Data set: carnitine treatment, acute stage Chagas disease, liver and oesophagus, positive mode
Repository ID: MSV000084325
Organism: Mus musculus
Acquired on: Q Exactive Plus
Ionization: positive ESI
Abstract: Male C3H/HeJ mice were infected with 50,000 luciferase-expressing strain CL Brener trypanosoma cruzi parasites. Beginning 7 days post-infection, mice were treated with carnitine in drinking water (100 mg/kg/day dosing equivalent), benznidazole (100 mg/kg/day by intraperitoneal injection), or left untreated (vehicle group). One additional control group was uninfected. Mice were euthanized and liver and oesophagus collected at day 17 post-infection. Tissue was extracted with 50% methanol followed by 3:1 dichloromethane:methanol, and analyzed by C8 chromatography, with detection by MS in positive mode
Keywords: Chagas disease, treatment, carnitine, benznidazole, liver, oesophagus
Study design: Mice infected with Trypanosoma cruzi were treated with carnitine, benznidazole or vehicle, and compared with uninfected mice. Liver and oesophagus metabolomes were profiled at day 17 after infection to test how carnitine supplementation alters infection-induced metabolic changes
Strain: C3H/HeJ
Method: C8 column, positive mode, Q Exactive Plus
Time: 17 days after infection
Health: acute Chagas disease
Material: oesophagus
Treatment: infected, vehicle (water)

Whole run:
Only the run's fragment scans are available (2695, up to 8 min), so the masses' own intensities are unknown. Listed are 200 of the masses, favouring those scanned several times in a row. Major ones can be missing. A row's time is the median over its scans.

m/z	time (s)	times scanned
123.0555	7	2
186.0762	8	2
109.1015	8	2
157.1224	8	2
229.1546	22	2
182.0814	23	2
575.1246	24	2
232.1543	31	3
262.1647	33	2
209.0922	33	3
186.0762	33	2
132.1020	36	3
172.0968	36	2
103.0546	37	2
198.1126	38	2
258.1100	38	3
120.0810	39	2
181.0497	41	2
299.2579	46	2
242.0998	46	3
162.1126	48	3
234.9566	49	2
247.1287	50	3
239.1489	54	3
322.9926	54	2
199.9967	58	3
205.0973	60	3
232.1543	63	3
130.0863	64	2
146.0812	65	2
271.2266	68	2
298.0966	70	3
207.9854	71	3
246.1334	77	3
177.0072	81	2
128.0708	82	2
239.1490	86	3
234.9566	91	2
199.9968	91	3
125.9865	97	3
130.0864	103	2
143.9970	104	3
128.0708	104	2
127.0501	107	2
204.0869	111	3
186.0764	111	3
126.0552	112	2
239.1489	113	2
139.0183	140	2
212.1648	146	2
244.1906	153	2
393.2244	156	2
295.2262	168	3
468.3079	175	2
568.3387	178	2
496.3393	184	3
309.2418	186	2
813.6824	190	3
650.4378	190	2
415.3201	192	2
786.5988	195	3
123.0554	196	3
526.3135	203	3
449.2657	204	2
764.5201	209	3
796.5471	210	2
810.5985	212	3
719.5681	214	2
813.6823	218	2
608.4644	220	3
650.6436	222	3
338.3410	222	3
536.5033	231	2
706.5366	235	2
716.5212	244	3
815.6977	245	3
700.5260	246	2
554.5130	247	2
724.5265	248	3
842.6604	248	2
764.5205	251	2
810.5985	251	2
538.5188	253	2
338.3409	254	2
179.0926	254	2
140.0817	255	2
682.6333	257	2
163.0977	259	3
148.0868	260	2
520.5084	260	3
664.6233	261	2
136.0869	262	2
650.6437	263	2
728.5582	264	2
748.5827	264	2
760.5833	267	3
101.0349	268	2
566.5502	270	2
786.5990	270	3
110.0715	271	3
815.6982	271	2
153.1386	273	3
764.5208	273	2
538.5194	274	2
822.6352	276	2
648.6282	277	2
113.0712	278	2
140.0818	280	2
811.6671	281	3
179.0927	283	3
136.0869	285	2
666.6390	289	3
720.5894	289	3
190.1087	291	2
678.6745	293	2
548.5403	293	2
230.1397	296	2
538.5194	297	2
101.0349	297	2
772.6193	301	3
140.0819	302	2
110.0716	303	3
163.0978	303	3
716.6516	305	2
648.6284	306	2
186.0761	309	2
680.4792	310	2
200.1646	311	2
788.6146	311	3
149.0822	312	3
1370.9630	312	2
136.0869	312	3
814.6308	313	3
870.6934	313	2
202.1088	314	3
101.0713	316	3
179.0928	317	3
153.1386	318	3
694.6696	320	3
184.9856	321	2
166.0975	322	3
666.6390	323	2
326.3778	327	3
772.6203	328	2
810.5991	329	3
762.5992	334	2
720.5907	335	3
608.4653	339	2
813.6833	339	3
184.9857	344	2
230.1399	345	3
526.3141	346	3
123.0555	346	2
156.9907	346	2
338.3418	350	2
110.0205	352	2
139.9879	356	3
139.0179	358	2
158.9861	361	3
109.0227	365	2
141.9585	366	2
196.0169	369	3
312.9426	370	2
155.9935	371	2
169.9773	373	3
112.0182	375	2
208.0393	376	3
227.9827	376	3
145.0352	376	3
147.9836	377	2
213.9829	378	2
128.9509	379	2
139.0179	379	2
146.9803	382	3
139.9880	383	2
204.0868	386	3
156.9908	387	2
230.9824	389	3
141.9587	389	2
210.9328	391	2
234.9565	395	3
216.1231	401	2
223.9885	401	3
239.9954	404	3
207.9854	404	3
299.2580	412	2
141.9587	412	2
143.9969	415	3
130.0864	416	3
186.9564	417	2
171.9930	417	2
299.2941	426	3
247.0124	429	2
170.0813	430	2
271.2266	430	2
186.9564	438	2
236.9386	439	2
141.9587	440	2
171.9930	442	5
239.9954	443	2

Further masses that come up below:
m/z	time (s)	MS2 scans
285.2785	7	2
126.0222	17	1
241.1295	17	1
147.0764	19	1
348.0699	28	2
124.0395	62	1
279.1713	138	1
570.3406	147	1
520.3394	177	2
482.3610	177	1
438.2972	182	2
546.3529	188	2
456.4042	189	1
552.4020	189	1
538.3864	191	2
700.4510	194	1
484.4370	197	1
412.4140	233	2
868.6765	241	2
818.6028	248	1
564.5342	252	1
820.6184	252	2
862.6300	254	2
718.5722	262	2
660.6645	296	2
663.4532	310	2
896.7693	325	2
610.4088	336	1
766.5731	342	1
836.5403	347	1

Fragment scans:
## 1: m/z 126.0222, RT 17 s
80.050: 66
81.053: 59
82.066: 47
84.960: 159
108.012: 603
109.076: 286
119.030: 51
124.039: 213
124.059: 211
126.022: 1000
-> Taurine, NCCS(=O)(=O)O; C2H7NO3S, [M+H]+. No standard was run.

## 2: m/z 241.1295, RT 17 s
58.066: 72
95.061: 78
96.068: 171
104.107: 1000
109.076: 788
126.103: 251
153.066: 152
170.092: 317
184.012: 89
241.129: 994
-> Likely Anserine, Cn1cncc1CC(NC(=O)CCN)C(=O)O (C10H16N4O3, [M+H]+). Likely class: Peptidomimetics.
Chance of each structure for C10H16N4O3 [M+H]+:
- Anserine, Cn1cncc1CC(NC(=O)CCN)C(=O)O 84%
- Balenine, Cn1cnc(CC(NC(=O)CCN)C(=O)O)c1 3%
- other 13%
Fragment ions:
- 241.129: C10H17N4O3+ precursor
- 170.092: C7H12N3O2+ (*NC(Cc1cncn1C)C(=O)O)
- 153.066: C7H9N2O2+ (*C(Cc1cncn1C)C(=O)O)
- 126.103: C6H12N3+
- 109.076: C6H9N2+
- 104.107: C5H14NO+
- 95.061: C5H7N2+ (*Cc1cncn1C)
- 58.066: C3H8N+

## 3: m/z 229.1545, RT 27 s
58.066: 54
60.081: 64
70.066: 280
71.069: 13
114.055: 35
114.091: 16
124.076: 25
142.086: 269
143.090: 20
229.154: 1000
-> Likely Tmap, CC(C(=O)N1CCCC1C(=O)[O-])[N+](C)(C)C (C11H21N2O3, [M]+). Likely class: Carboxylic acids and derivatives.
Chance of each structure for C11H20N2O3 [M]+:
- Tmap, CC(C(=O)N1CCCC1C(=O)[O-])[N+](C)(C)C 70%
- other 30%
Fragment ions:
- 229.154: C11H21N2O3+ precursor
- 142.086: C7H12NO2+ loss of C4H9NO
- 124.076: C7H10NO+
- 114.091: C6H12NO+
- 114.055: C5H8NO2+
- 70.066: C4H8N+ pyrrolinium (proline/pyrrolidine immonium)
- 60.081: C3H10N+ protonated trimethylamine
- 58.066: C3H8N+

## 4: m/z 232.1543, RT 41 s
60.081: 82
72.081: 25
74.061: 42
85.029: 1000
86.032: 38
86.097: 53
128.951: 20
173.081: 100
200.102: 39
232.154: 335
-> C11H21NO4, seen as [M+H]+: CAR 4:0. Class: acylcarnitine.
Fragment ions:
- 232.154: C11H22NO4+ precursor
- 173.081: C8H13O4+ loss of C3H9N
- 85.029: C4H5O2+
- 60.081: C3H10N+

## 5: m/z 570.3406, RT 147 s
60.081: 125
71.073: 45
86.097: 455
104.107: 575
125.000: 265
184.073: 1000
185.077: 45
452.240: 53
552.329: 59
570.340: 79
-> Tentatively the lipid LPC 18:1;O3 (C26H52NO10P, [M+H]+). This scan alone may not settle the call.
Fragment ions:
- 570.340: C26H53NO10P+ precursor
- 552.329: C26H51NO9P+ loss of H2O
- 452.240: C20H39NO8P+
- 184.073: C5H15NO4P+
- 125.000: C2H6O4P+
- 104.107: C5H14NO+
- 86.097: C5H12N+
- 60.081: C3H10N+

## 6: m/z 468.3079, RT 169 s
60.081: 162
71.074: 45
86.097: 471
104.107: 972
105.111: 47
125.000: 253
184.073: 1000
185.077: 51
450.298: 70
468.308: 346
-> Fragments are those of a lysophosphatidylcholine. Mass fits LPC 14:0, C22H46NO7P, as [M+H]+.
Fragment ions:
- 468.308: C22H47NO7P+ precursor
- 450.298: C22H45NO6P+ loss of H2O
- 184.073: C5H15NO4P+
- 125.000: C2H6O4P+
- 104.107: C5H14NO+
- 86.097: C5H12N+
- 60.081: C3H10N+

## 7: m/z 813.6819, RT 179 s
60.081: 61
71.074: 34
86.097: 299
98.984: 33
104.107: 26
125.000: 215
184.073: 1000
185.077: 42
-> Fragments are those of a sphingomyelin. Mass fits SM 42:2;O2, C47H93N2O6P, as [M+H]+. Sum composition; the individual chains are not resolved.
Fragment ions:
- 184.073: C5H15NO4P+
- 125.000: C2H6O4P+
- 86.097: C5H12N+
- 60.081: C3H10N+

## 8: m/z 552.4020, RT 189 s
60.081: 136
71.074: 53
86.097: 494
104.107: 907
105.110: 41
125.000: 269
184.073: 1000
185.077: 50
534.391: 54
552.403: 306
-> LPC 20:0, C28H58NO7P, [M+H]+; lysophosphatidylcholine by its class-specific fragments. The spectrum gives chain length, not branching or attachment site.
Fragment ions:
- 552.403: C28H59NO7P+ precursor
- 534.391: C28H57NO6P+ loss of H2O
- 184.073: C5H15NO4P+
- 125.000: C2H6O4P+
- 104.107: C5H14NO+
- 86.097: C5H12N+
- 60.081: C3H10N+

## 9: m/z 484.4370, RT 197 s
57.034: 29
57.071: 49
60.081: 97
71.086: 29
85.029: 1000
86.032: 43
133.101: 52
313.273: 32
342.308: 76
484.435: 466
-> CAR 22:0, C29H57NO4, [M+H]+; acylcarnitine by its class-specific fragments. Branching and the place of the chain on the backbone are not determined.
Fragment ions:
- 484.435: C29H58NO4+ precursor
- 133.101: C10H13+
- 85.029: C4H5O2+
- 60.081: C3H10N+
- 57.071: C4H9+

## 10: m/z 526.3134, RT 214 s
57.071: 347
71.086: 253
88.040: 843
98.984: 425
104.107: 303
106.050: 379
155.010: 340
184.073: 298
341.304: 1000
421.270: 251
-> Lipid LPS 18:0 (C24H48NO9P, [M+H]+); chains and positions are not fixed.
Fragment ions:
- 421.270: C21H42O6P+
- 341.304: C21H41O3+
- 184.073: C5H15NO4P+
- 155.010: C3H8O5P+
- 106.050: C3H8NO3+
- 104.107: C5H14NO+
- 98.984: H4O4P+
- 88.040: C3H6NO2+
- 71.086: C5H11+
- 57.071: C4H9+

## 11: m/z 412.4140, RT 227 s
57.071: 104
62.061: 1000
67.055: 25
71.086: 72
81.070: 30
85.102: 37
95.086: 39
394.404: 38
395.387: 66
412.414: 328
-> Level 3: NAE 24:0 | C26H53NO2 | [M+H]+.
Fragment ions:
- 412.414: C26H54NO2+ precursor
- 71.086: C5H11+
- 62.061: C2H8NO+
- 57.071: C4H9+

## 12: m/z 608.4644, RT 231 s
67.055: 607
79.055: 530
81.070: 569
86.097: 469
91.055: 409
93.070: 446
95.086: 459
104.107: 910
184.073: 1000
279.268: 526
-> Fragments are those of a lysophosphatidylcholine. Mass fits LPC 24:0, C32H66NO7P, as [M+H]+.
Fragment ions:
- 279.268: C19H35O+
- 184.073: C5H15NO4P+
- 104.107: C5H14NO+
- 95.086: C7H11+
- 93.070: C7H9+
- 91.055: C7H7+
- 86.097: C5H12N+
- 81.070: C6H9+
- 79.055: C6H7+
- 67.055: C5H7+

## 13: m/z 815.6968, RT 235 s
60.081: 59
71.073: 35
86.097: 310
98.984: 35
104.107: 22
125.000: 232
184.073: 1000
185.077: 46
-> [M+H]+ of SM 42:1;O2, C47H95N2O6P (rule-based lipid annotation). Sum composition; the individual chains are not resolved.
Fragment ions:
- 184.073: C5H15NO4P+
- 125.000: C2H6O4P+
- 86.097: C5H12N+
- 60.081: C3H10N+

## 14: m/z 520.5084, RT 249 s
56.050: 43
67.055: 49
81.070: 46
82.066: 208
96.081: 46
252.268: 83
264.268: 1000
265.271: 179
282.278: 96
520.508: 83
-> Level 3: Cer 18:1;O2/16:0 | C34H67NO3 | [M+H-H2O]+. Double-bond positions are not determined.
Fragment ions:
- 520.508: C34H66NO2+ precursor
- 282.278: C18H36NO+
- 264.268: C18H34N+
- 252.268: C17H34N+
- 96.081: C6H10N+
- 82.066: C5H8N+
- 81.070: C6H9+
- 67.055: C5H7+
- 56.050: C3H6N+

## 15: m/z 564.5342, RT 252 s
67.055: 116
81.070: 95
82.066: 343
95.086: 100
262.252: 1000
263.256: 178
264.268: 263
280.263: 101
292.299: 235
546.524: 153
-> Tentatively the lipid Cer 36:2;O2 (C36H69NO3, [M+H]+).
Fragment ions:
- 546.524: C36H68NO2+ loss of H2O
- 280.263: C18H34NO+
- 264.268: C18H34N+
- 262.252: C18H32N+
- 95.086: C7H11+
- 82.066: C5H8N+
- 81.070: C6H9+
- 67.055: C5H7+

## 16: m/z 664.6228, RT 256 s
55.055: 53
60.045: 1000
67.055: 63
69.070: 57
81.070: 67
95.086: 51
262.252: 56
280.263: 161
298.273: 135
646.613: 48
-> Tentatively the lipid Cer 42:2;O3 (C42H81NO4, [M+H]+).
Fragment ions:
- 646.613: C42H80NO3+ loss of H2O
- 298.273: C18H36NO2+
- 280.263: C18H34NO+
- 262.252: C18H32N+
- 95.086: C7H11+
- 81.070: C6H9+
- 69.070: C5H9+
- 67.055: C5H7+
- 60.045: C2H6NO+
- 55.055: C4H7+

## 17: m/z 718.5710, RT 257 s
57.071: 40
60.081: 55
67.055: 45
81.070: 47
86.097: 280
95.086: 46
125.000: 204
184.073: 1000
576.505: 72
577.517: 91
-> ether phosphatidylcholine; PC O-32:1; C40H80NO7P; [M+H]+.
Fragment ions:
- 184.073: C5H15NO4P+
- 125.000: C2H6O4P+
- 95.086: C7H11+
- 86.097: C5H12N+
- 81.070: C6H9+
- 67.055: C5H7+
- 60.081: C3H10N+

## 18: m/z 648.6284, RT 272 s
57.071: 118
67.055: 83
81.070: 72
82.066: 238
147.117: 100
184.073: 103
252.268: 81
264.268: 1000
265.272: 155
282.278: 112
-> Lipid: Cer 18:1;O2/24:1 (C42H81NO3, [M+H]+).
Fragment ions:
- 282.278: C18H36NO+
- 264.268: C18H34N+
- 252.268: C17H34N+
- 147.117: C11H15+
- 82.066: C5H8N+
- 81.070: C6H9+
- 67.055: C5H7+
- 57.071: C4H9+

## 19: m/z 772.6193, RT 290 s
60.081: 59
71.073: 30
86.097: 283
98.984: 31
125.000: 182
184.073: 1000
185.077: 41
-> [M+H]+ of PC O-36:2, C44H86NO7P (rule-based lipid annotation).
Fragment ions:
- 184.073: C5H15NO4P+
- 125.000: C2H6O4P+
- 86.097: C5H12N+
- 60.081: C3H10N+

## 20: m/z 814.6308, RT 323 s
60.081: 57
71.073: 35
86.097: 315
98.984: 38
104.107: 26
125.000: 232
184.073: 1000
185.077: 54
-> Fragments are those of a phosphatidylcholine. Mass fits PC 38:2, C46H88NO8P, as [M+H]+.
Fragment ions:
- 184.073: C5H15NO4P+
- 125.000: C2H6O4P+
- 86.097: C5H12N+
- 60.081: C3H10N+

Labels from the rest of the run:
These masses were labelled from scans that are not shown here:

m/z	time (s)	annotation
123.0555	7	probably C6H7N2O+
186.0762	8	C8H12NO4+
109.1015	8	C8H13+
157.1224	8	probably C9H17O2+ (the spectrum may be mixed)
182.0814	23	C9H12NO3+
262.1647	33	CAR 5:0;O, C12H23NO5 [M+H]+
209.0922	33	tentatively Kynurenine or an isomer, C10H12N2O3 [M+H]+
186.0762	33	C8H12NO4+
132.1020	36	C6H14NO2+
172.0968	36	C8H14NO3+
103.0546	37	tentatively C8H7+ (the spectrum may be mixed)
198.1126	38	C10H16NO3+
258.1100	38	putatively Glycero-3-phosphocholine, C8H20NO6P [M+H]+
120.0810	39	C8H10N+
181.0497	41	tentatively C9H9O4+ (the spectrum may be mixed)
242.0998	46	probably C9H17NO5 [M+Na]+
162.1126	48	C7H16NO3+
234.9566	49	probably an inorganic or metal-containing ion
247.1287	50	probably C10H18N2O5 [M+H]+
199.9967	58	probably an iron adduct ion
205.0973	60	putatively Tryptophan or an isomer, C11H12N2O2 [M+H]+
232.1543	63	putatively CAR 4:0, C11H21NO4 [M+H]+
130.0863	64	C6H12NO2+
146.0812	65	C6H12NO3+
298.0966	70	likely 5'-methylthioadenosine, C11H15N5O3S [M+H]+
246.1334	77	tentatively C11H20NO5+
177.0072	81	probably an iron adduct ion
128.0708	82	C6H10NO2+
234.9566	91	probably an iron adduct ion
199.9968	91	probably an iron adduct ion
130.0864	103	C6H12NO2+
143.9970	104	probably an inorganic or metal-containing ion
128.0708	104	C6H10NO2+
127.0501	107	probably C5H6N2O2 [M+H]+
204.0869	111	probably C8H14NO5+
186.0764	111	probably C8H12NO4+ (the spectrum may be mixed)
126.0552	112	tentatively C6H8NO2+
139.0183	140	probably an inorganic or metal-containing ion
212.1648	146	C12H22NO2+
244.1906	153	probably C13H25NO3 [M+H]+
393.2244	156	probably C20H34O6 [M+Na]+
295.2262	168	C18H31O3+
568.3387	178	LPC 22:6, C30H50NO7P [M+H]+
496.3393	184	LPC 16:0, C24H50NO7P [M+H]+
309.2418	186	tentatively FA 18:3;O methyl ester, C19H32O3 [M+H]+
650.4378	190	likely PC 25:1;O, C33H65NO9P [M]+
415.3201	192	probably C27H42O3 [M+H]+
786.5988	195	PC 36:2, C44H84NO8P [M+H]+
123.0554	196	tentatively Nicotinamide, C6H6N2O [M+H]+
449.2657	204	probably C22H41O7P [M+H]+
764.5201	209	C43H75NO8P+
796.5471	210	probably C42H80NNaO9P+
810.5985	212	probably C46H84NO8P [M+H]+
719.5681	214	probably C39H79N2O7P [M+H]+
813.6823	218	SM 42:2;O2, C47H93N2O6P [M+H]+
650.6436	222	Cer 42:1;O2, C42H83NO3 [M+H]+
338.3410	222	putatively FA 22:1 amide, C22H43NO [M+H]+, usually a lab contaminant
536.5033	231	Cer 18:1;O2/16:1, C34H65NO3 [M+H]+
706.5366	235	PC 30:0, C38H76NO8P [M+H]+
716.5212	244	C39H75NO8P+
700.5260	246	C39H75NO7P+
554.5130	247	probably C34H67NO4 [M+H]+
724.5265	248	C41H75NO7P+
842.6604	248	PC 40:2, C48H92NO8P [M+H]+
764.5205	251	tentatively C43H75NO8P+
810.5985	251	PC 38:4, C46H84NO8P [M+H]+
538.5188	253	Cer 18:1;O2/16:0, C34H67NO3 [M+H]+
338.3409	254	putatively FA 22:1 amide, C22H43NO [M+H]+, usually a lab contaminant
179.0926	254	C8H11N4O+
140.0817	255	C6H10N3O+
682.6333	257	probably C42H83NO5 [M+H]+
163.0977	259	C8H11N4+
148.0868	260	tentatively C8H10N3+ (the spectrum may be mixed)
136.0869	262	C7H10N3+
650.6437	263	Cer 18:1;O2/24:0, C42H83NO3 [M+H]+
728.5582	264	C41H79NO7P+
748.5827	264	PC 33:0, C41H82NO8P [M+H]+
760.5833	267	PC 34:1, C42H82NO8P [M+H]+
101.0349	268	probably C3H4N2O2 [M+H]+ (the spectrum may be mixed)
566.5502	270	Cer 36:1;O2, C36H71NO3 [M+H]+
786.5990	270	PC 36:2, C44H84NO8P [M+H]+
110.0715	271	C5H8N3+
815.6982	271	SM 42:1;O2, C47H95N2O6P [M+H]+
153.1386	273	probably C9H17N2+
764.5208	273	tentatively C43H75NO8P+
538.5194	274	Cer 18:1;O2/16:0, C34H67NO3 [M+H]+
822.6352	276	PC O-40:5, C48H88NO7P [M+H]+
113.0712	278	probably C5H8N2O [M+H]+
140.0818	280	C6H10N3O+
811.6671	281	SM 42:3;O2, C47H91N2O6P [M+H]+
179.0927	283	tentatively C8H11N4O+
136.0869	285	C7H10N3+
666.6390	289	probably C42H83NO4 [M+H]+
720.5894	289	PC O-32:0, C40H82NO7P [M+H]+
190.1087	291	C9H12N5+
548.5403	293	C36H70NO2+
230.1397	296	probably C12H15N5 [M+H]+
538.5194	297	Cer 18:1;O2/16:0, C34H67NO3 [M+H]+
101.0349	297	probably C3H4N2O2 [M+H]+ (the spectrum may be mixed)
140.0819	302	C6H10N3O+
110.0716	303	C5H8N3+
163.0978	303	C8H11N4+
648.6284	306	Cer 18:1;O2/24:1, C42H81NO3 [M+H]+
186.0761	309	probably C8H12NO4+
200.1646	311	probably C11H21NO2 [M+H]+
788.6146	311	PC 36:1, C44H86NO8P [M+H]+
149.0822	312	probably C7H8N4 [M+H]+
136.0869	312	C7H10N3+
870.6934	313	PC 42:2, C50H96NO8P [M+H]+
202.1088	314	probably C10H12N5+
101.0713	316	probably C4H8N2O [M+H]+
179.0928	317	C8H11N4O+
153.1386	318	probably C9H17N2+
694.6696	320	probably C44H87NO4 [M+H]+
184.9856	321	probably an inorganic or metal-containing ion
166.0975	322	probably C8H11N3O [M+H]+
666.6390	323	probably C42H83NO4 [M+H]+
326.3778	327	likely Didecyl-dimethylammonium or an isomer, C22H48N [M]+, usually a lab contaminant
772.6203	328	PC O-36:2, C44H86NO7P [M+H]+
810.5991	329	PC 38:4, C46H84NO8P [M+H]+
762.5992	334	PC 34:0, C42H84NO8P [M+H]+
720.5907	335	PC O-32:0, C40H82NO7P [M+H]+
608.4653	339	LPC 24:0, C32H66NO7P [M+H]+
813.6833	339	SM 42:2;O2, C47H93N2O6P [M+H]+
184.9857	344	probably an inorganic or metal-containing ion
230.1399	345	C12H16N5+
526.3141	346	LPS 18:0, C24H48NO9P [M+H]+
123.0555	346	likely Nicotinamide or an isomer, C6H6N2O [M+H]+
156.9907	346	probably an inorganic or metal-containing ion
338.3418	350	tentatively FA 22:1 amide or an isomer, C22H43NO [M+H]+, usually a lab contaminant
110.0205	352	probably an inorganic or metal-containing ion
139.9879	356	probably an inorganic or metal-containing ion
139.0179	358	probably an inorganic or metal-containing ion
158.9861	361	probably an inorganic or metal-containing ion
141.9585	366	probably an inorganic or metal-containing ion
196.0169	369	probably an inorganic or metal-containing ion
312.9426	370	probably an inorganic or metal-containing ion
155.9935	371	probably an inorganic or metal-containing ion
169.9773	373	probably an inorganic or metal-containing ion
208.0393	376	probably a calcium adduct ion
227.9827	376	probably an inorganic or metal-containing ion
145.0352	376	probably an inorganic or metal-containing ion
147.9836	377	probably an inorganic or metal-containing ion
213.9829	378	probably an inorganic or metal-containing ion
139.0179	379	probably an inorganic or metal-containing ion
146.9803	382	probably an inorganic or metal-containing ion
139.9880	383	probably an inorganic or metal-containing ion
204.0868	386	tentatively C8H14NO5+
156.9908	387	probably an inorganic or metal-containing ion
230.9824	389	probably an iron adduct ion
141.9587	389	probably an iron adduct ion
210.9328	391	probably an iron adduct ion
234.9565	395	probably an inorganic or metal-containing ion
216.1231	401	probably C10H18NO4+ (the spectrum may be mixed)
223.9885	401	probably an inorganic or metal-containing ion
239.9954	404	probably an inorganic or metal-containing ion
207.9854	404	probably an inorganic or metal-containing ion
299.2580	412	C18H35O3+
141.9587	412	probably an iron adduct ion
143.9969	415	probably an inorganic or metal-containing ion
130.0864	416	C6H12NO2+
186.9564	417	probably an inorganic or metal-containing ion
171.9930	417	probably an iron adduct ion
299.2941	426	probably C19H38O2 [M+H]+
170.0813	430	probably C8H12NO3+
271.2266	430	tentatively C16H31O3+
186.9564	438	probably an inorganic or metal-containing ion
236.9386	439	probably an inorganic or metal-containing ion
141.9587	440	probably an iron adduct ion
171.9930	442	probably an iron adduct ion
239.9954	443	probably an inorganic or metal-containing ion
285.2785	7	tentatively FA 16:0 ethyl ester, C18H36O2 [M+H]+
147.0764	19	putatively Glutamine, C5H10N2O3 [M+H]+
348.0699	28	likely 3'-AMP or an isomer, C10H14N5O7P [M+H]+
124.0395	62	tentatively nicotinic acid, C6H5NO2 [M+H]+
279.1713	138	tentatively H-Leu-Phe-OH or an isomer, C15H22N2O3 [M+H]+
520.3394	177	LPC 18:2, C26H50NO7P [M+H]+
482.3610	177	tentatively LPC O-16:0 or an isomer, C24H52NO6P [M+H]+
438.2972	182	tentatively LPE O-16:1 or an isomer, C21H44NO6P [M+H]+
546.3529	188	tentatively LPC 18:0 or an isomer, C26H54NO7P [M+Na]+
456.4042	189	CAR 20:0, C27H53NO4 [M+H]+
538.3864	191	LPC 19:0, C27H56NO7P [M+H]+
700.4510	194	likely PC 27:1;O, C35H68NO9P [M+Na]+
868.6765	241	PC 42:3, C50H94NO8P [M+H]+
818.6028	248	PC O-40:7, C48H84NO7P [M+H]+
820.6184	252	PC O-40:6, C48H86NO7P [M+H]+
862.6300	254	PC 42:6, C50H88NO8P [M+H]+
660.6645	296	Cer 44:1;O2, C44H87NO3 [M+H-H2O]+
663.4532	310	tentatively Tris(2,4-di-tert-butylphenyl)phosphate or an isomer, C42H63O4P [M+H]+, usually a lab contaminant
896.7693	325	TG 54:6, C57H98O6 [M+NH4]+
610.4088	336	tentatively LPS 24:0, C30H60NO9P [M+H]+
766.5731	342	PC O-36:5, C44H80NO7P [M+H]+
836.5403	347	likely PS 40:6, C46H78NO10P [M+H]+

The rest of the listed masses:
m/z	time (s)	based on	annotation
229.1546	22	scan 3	likely Tmap, C11H21N2O3 [M]+
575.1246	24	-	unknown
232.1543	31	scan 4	putatively CAR 4:0, C11H21NO4 [M+H]+
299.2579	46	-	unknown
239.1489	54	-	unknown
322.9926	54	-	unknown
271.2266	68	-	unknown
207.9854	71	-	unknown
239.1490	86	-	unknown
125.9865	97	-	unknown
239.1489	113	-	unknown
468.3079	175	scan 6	LPC 14:0, C22H46NO7P [M+H]+
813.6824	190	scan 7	SM 42:2;O2, C47H93N2O6P [M+H]+
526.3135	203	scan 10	LPS 18:0, C24H48NO9P [M+H]+
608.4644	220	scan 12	LPC 24:0, C32H66NO7P [M+H]+
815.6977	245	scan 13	SM 42:1;O2, C47H95N2O6P [M+H]+
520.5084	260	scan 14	Cer 18:1;O2/16:0, C34H67NO3 [M+H-H2O]+
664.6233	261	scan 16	tentatively Cer 42:2;O3, C42H81NO4 [M+H]+
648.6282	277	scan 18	Cer 18:1;O2/24:1, C42H81NO3 [M+H]+
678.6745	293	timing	probably [M+H]+ of the molecule that gives 660.6645 (Cer 44:1;O2)
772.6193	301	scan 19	PC O-36:2, C44H86NO7P [M+H]+
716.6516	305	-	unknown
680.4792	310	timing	probably [M+NH4]+ of the molecule that gives 663.4532 (tentatively Tris(2,4-di-tert-butylphenyl)phosphate or an isomer), usually a lab contaminant
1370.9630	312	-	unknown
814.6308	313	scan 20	PC 38:2, C46H88NO8P [M+H]+
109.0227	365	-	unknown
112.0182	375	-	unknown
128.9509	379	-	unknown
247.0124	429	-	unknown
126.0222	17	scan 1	likely Taurine, C2H7NO3S [M+H]+
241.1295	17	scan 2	likely Anserine, C10H16N4O3 [M+H]+
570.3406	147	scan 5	tentatively LPC 18:1;O3, C26H52NO10P [M+H]+
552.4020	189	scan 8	LPC 20:0, C28H58NO7P [M+H]+
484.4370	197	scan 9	CAR 22:0, C29H57NO4 [M+H]+
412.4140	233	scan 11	NAE 24:0, C26H53NO2 [M+H]+
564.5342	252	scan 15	tentatively Cer 36:2;O2, C36H69NO3 [M+H]+
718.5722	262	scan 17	PC O-32:1, C40H80NO7P [M+H]+

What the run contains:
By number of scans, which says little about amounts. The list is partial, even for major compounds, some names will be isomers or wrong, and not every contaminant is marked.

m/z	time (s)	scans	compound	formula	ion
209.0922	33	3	tentatively Kynurenine or an isomer	C10H12N2O3	[M+H]+
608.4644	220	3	LPC 24:0	C32H66NO7P	[M+H]+
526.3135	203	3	LPS 18:0	C24H48NO9P	[M+H]+
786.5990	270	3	PC 36:2	C44H84NO8P	[M+H]+
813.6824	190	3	SM 42:2;O2	C47H93N2O6P	[M+H]+
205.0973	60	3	putatively Tryptophan or an isomer	C11H12N2O2	[M+H]+
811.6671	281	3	SM 42:3;O2	C47H91N2O6P	[M+H]+
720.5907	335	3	PC O-32:0	C40H82NO7P	[M+H]+
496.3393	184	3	LPC 16:0	C24H50NO7P	[M+H]+
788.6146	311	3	PC 36:1	C44H86NO8P	[M+H]+
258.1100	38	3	putatively Glycero-3-phosphocholine	C8H20NO6P	[M+H]+
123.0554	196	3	tentatively Nicotinamide	C6H6N2O	[M+H]+
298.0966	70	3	likely 5'-methylthioadenosine	C11H15N5O3S	[M+H]+
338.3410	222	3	putatively FA 22:1 amide, usually a lab contaminant	C22H43NO	[M+H]+
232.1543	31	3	putatively CAR 4:0	C11H21NO4	[M+H]+
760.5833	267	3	PC 34:1	C42H82NO8P	[M+H]+
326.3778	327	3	likely Didecyl-dimethylammonium or an isomer, usually a lab contaminant	C22H48N	[M]+
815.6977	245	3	SM 42:1;O2	C47H95N2O6P	[M+H]+
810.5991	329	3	PC 38:4	C46H84NO8P	[M+H]+
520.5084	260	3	Cer 18:1;O2/16:0	C34H67NO3	[M+H-H2O]+
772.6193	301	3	PC O-36:2	C44H86NO7P	[M+H]+
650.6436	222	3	Cer 42:1;O2	C42H83NO3	[M+H]+
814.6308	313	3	PC 38:2	C46H88NO8P	[M+H]+
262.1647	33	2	CAR 5:0;O	C12H23NO5	[M+H]+
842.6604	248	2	PC 40:2	C48H92NO8P	[M+H]+
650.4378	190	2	likely PC 25:1;O	C33H65NO9P	[M]+
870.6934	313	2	PC 42:2	C50H96NO8P	[M+H]+
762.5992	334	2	PC 34:0	C42H84NO8P	[M+H]+
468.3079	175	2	LPC 14:0	C22H46NO7P	[M+H]+
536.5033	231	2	Cer 18:1;O2/16:1	C34H65NO3	[M+H]+
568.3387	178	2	LPC 22:6	C30H50NO7P	[M+H]+
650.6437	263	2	Cer 18:1;O2/24:0	C42H83NO3	[M+H]+
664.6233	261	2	tentatively Cer 42:2;O3	C42H81NO4	[M+H]+
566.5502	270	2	Cer 36:1;O2	C36H71NO3	[M+H]+
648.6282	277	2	Cer 18:1;O2/24:1	C42H81NO3	[M+H]+
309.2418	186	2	tentatively FA 18:3;O methyl ester	C19H32O3	[M+H]+
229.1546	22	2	likely Tmap	C11H21N2O3	[M]+
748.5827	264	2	PC 33:0	C41H82NO8P	[M+H]+
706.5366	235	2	PC 30:0	C38H76NO8P	[M+H]+
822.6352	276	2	PC O-40:5	C48H88NO7P	[M+H]+
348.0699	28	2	likely 3'-AMP or an isomer	C10H14N5O7P	[M+H]+
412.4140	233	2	NAE 24:0	C26H53NO2	[M+H]+
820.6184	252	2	PC O-40:6	C48H86NO7P	[M+H]+
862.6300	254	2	PC 42:6	C50H88NO8P	[M+H]+
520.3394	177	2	LPC 18:2	C26H50NO7P	[M+H]+
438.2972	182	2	tentatively LPE O-16:1 or an isomer	C21H44NO6P	[M+H]+
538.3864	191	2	LPC 19:0	C27H56NO7P	[M+H]+
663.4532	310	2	tentatively Tris(2,4-di-tert-butylphenyl)phosphate or an isomer, usually a lab contaminant	C42H63O4P	[M+H]+
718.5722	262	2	PC O-32:1	C40H80NO7P	[M+H]+
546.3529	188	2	tentatively LPC 18:0 or an isomer	C26H54NO7P	[M+Na]+
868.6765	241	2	PC 42:3	C50H94NO8P	[M+H]+
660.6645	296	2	Cer 44:1;O2	C44H87NO3	[M+H-H2O]+
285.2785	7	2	tentatively FA 16:0 ethyl ester	C18H36O2	[M+H]+
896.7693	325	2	TG 54:6	C57H98O6	[M+NH4]+
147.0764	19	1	putatively Glutamine	C5H10N2O3	[M+H]+
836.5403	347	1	likely PS 40:6	C46H78NO10P	[M+H]+
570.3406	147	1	tentatively LPC 18:1;O3	C26H52NO10P	[M+H]+
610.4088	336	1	tentatively LPS 24:0	C30H60NO9P	[M+H]+
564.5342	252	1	tentatively Cer 36:2;O2	C36H69NO3	[M+H]+
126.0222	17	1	likely Taurine	C2H7NO3S	[M+H]+
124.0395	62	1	tentatively nicotinic acid	C6H5NO2	[M+H]+
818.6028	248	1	PC O-40:7	C48H84NO7P	[M+H]+
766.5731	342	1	PC O-36:5	C44H80NO7P	[M+H]+
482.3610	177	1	tentatively LPC O-16:0 or an isomer	C24H52NO6P	[M+H]+
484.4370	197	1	CAR 22:0	C29H57NO4	[M+H]+
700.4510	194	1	likely PC 27:1;O	C35H68NO9P	[M+Na]+
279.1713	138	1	tentatively H-Leu-Phe-OH or an isomer	C15H22N2O3	[M+H]+
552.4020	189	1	LPC 20:0	C28H58NO7P	[M+H]+
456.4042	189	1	CAR 20:0	C27H53NO4	[M+H]+
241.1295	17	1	likely Anserine	C10H16N4O3	[M+H]+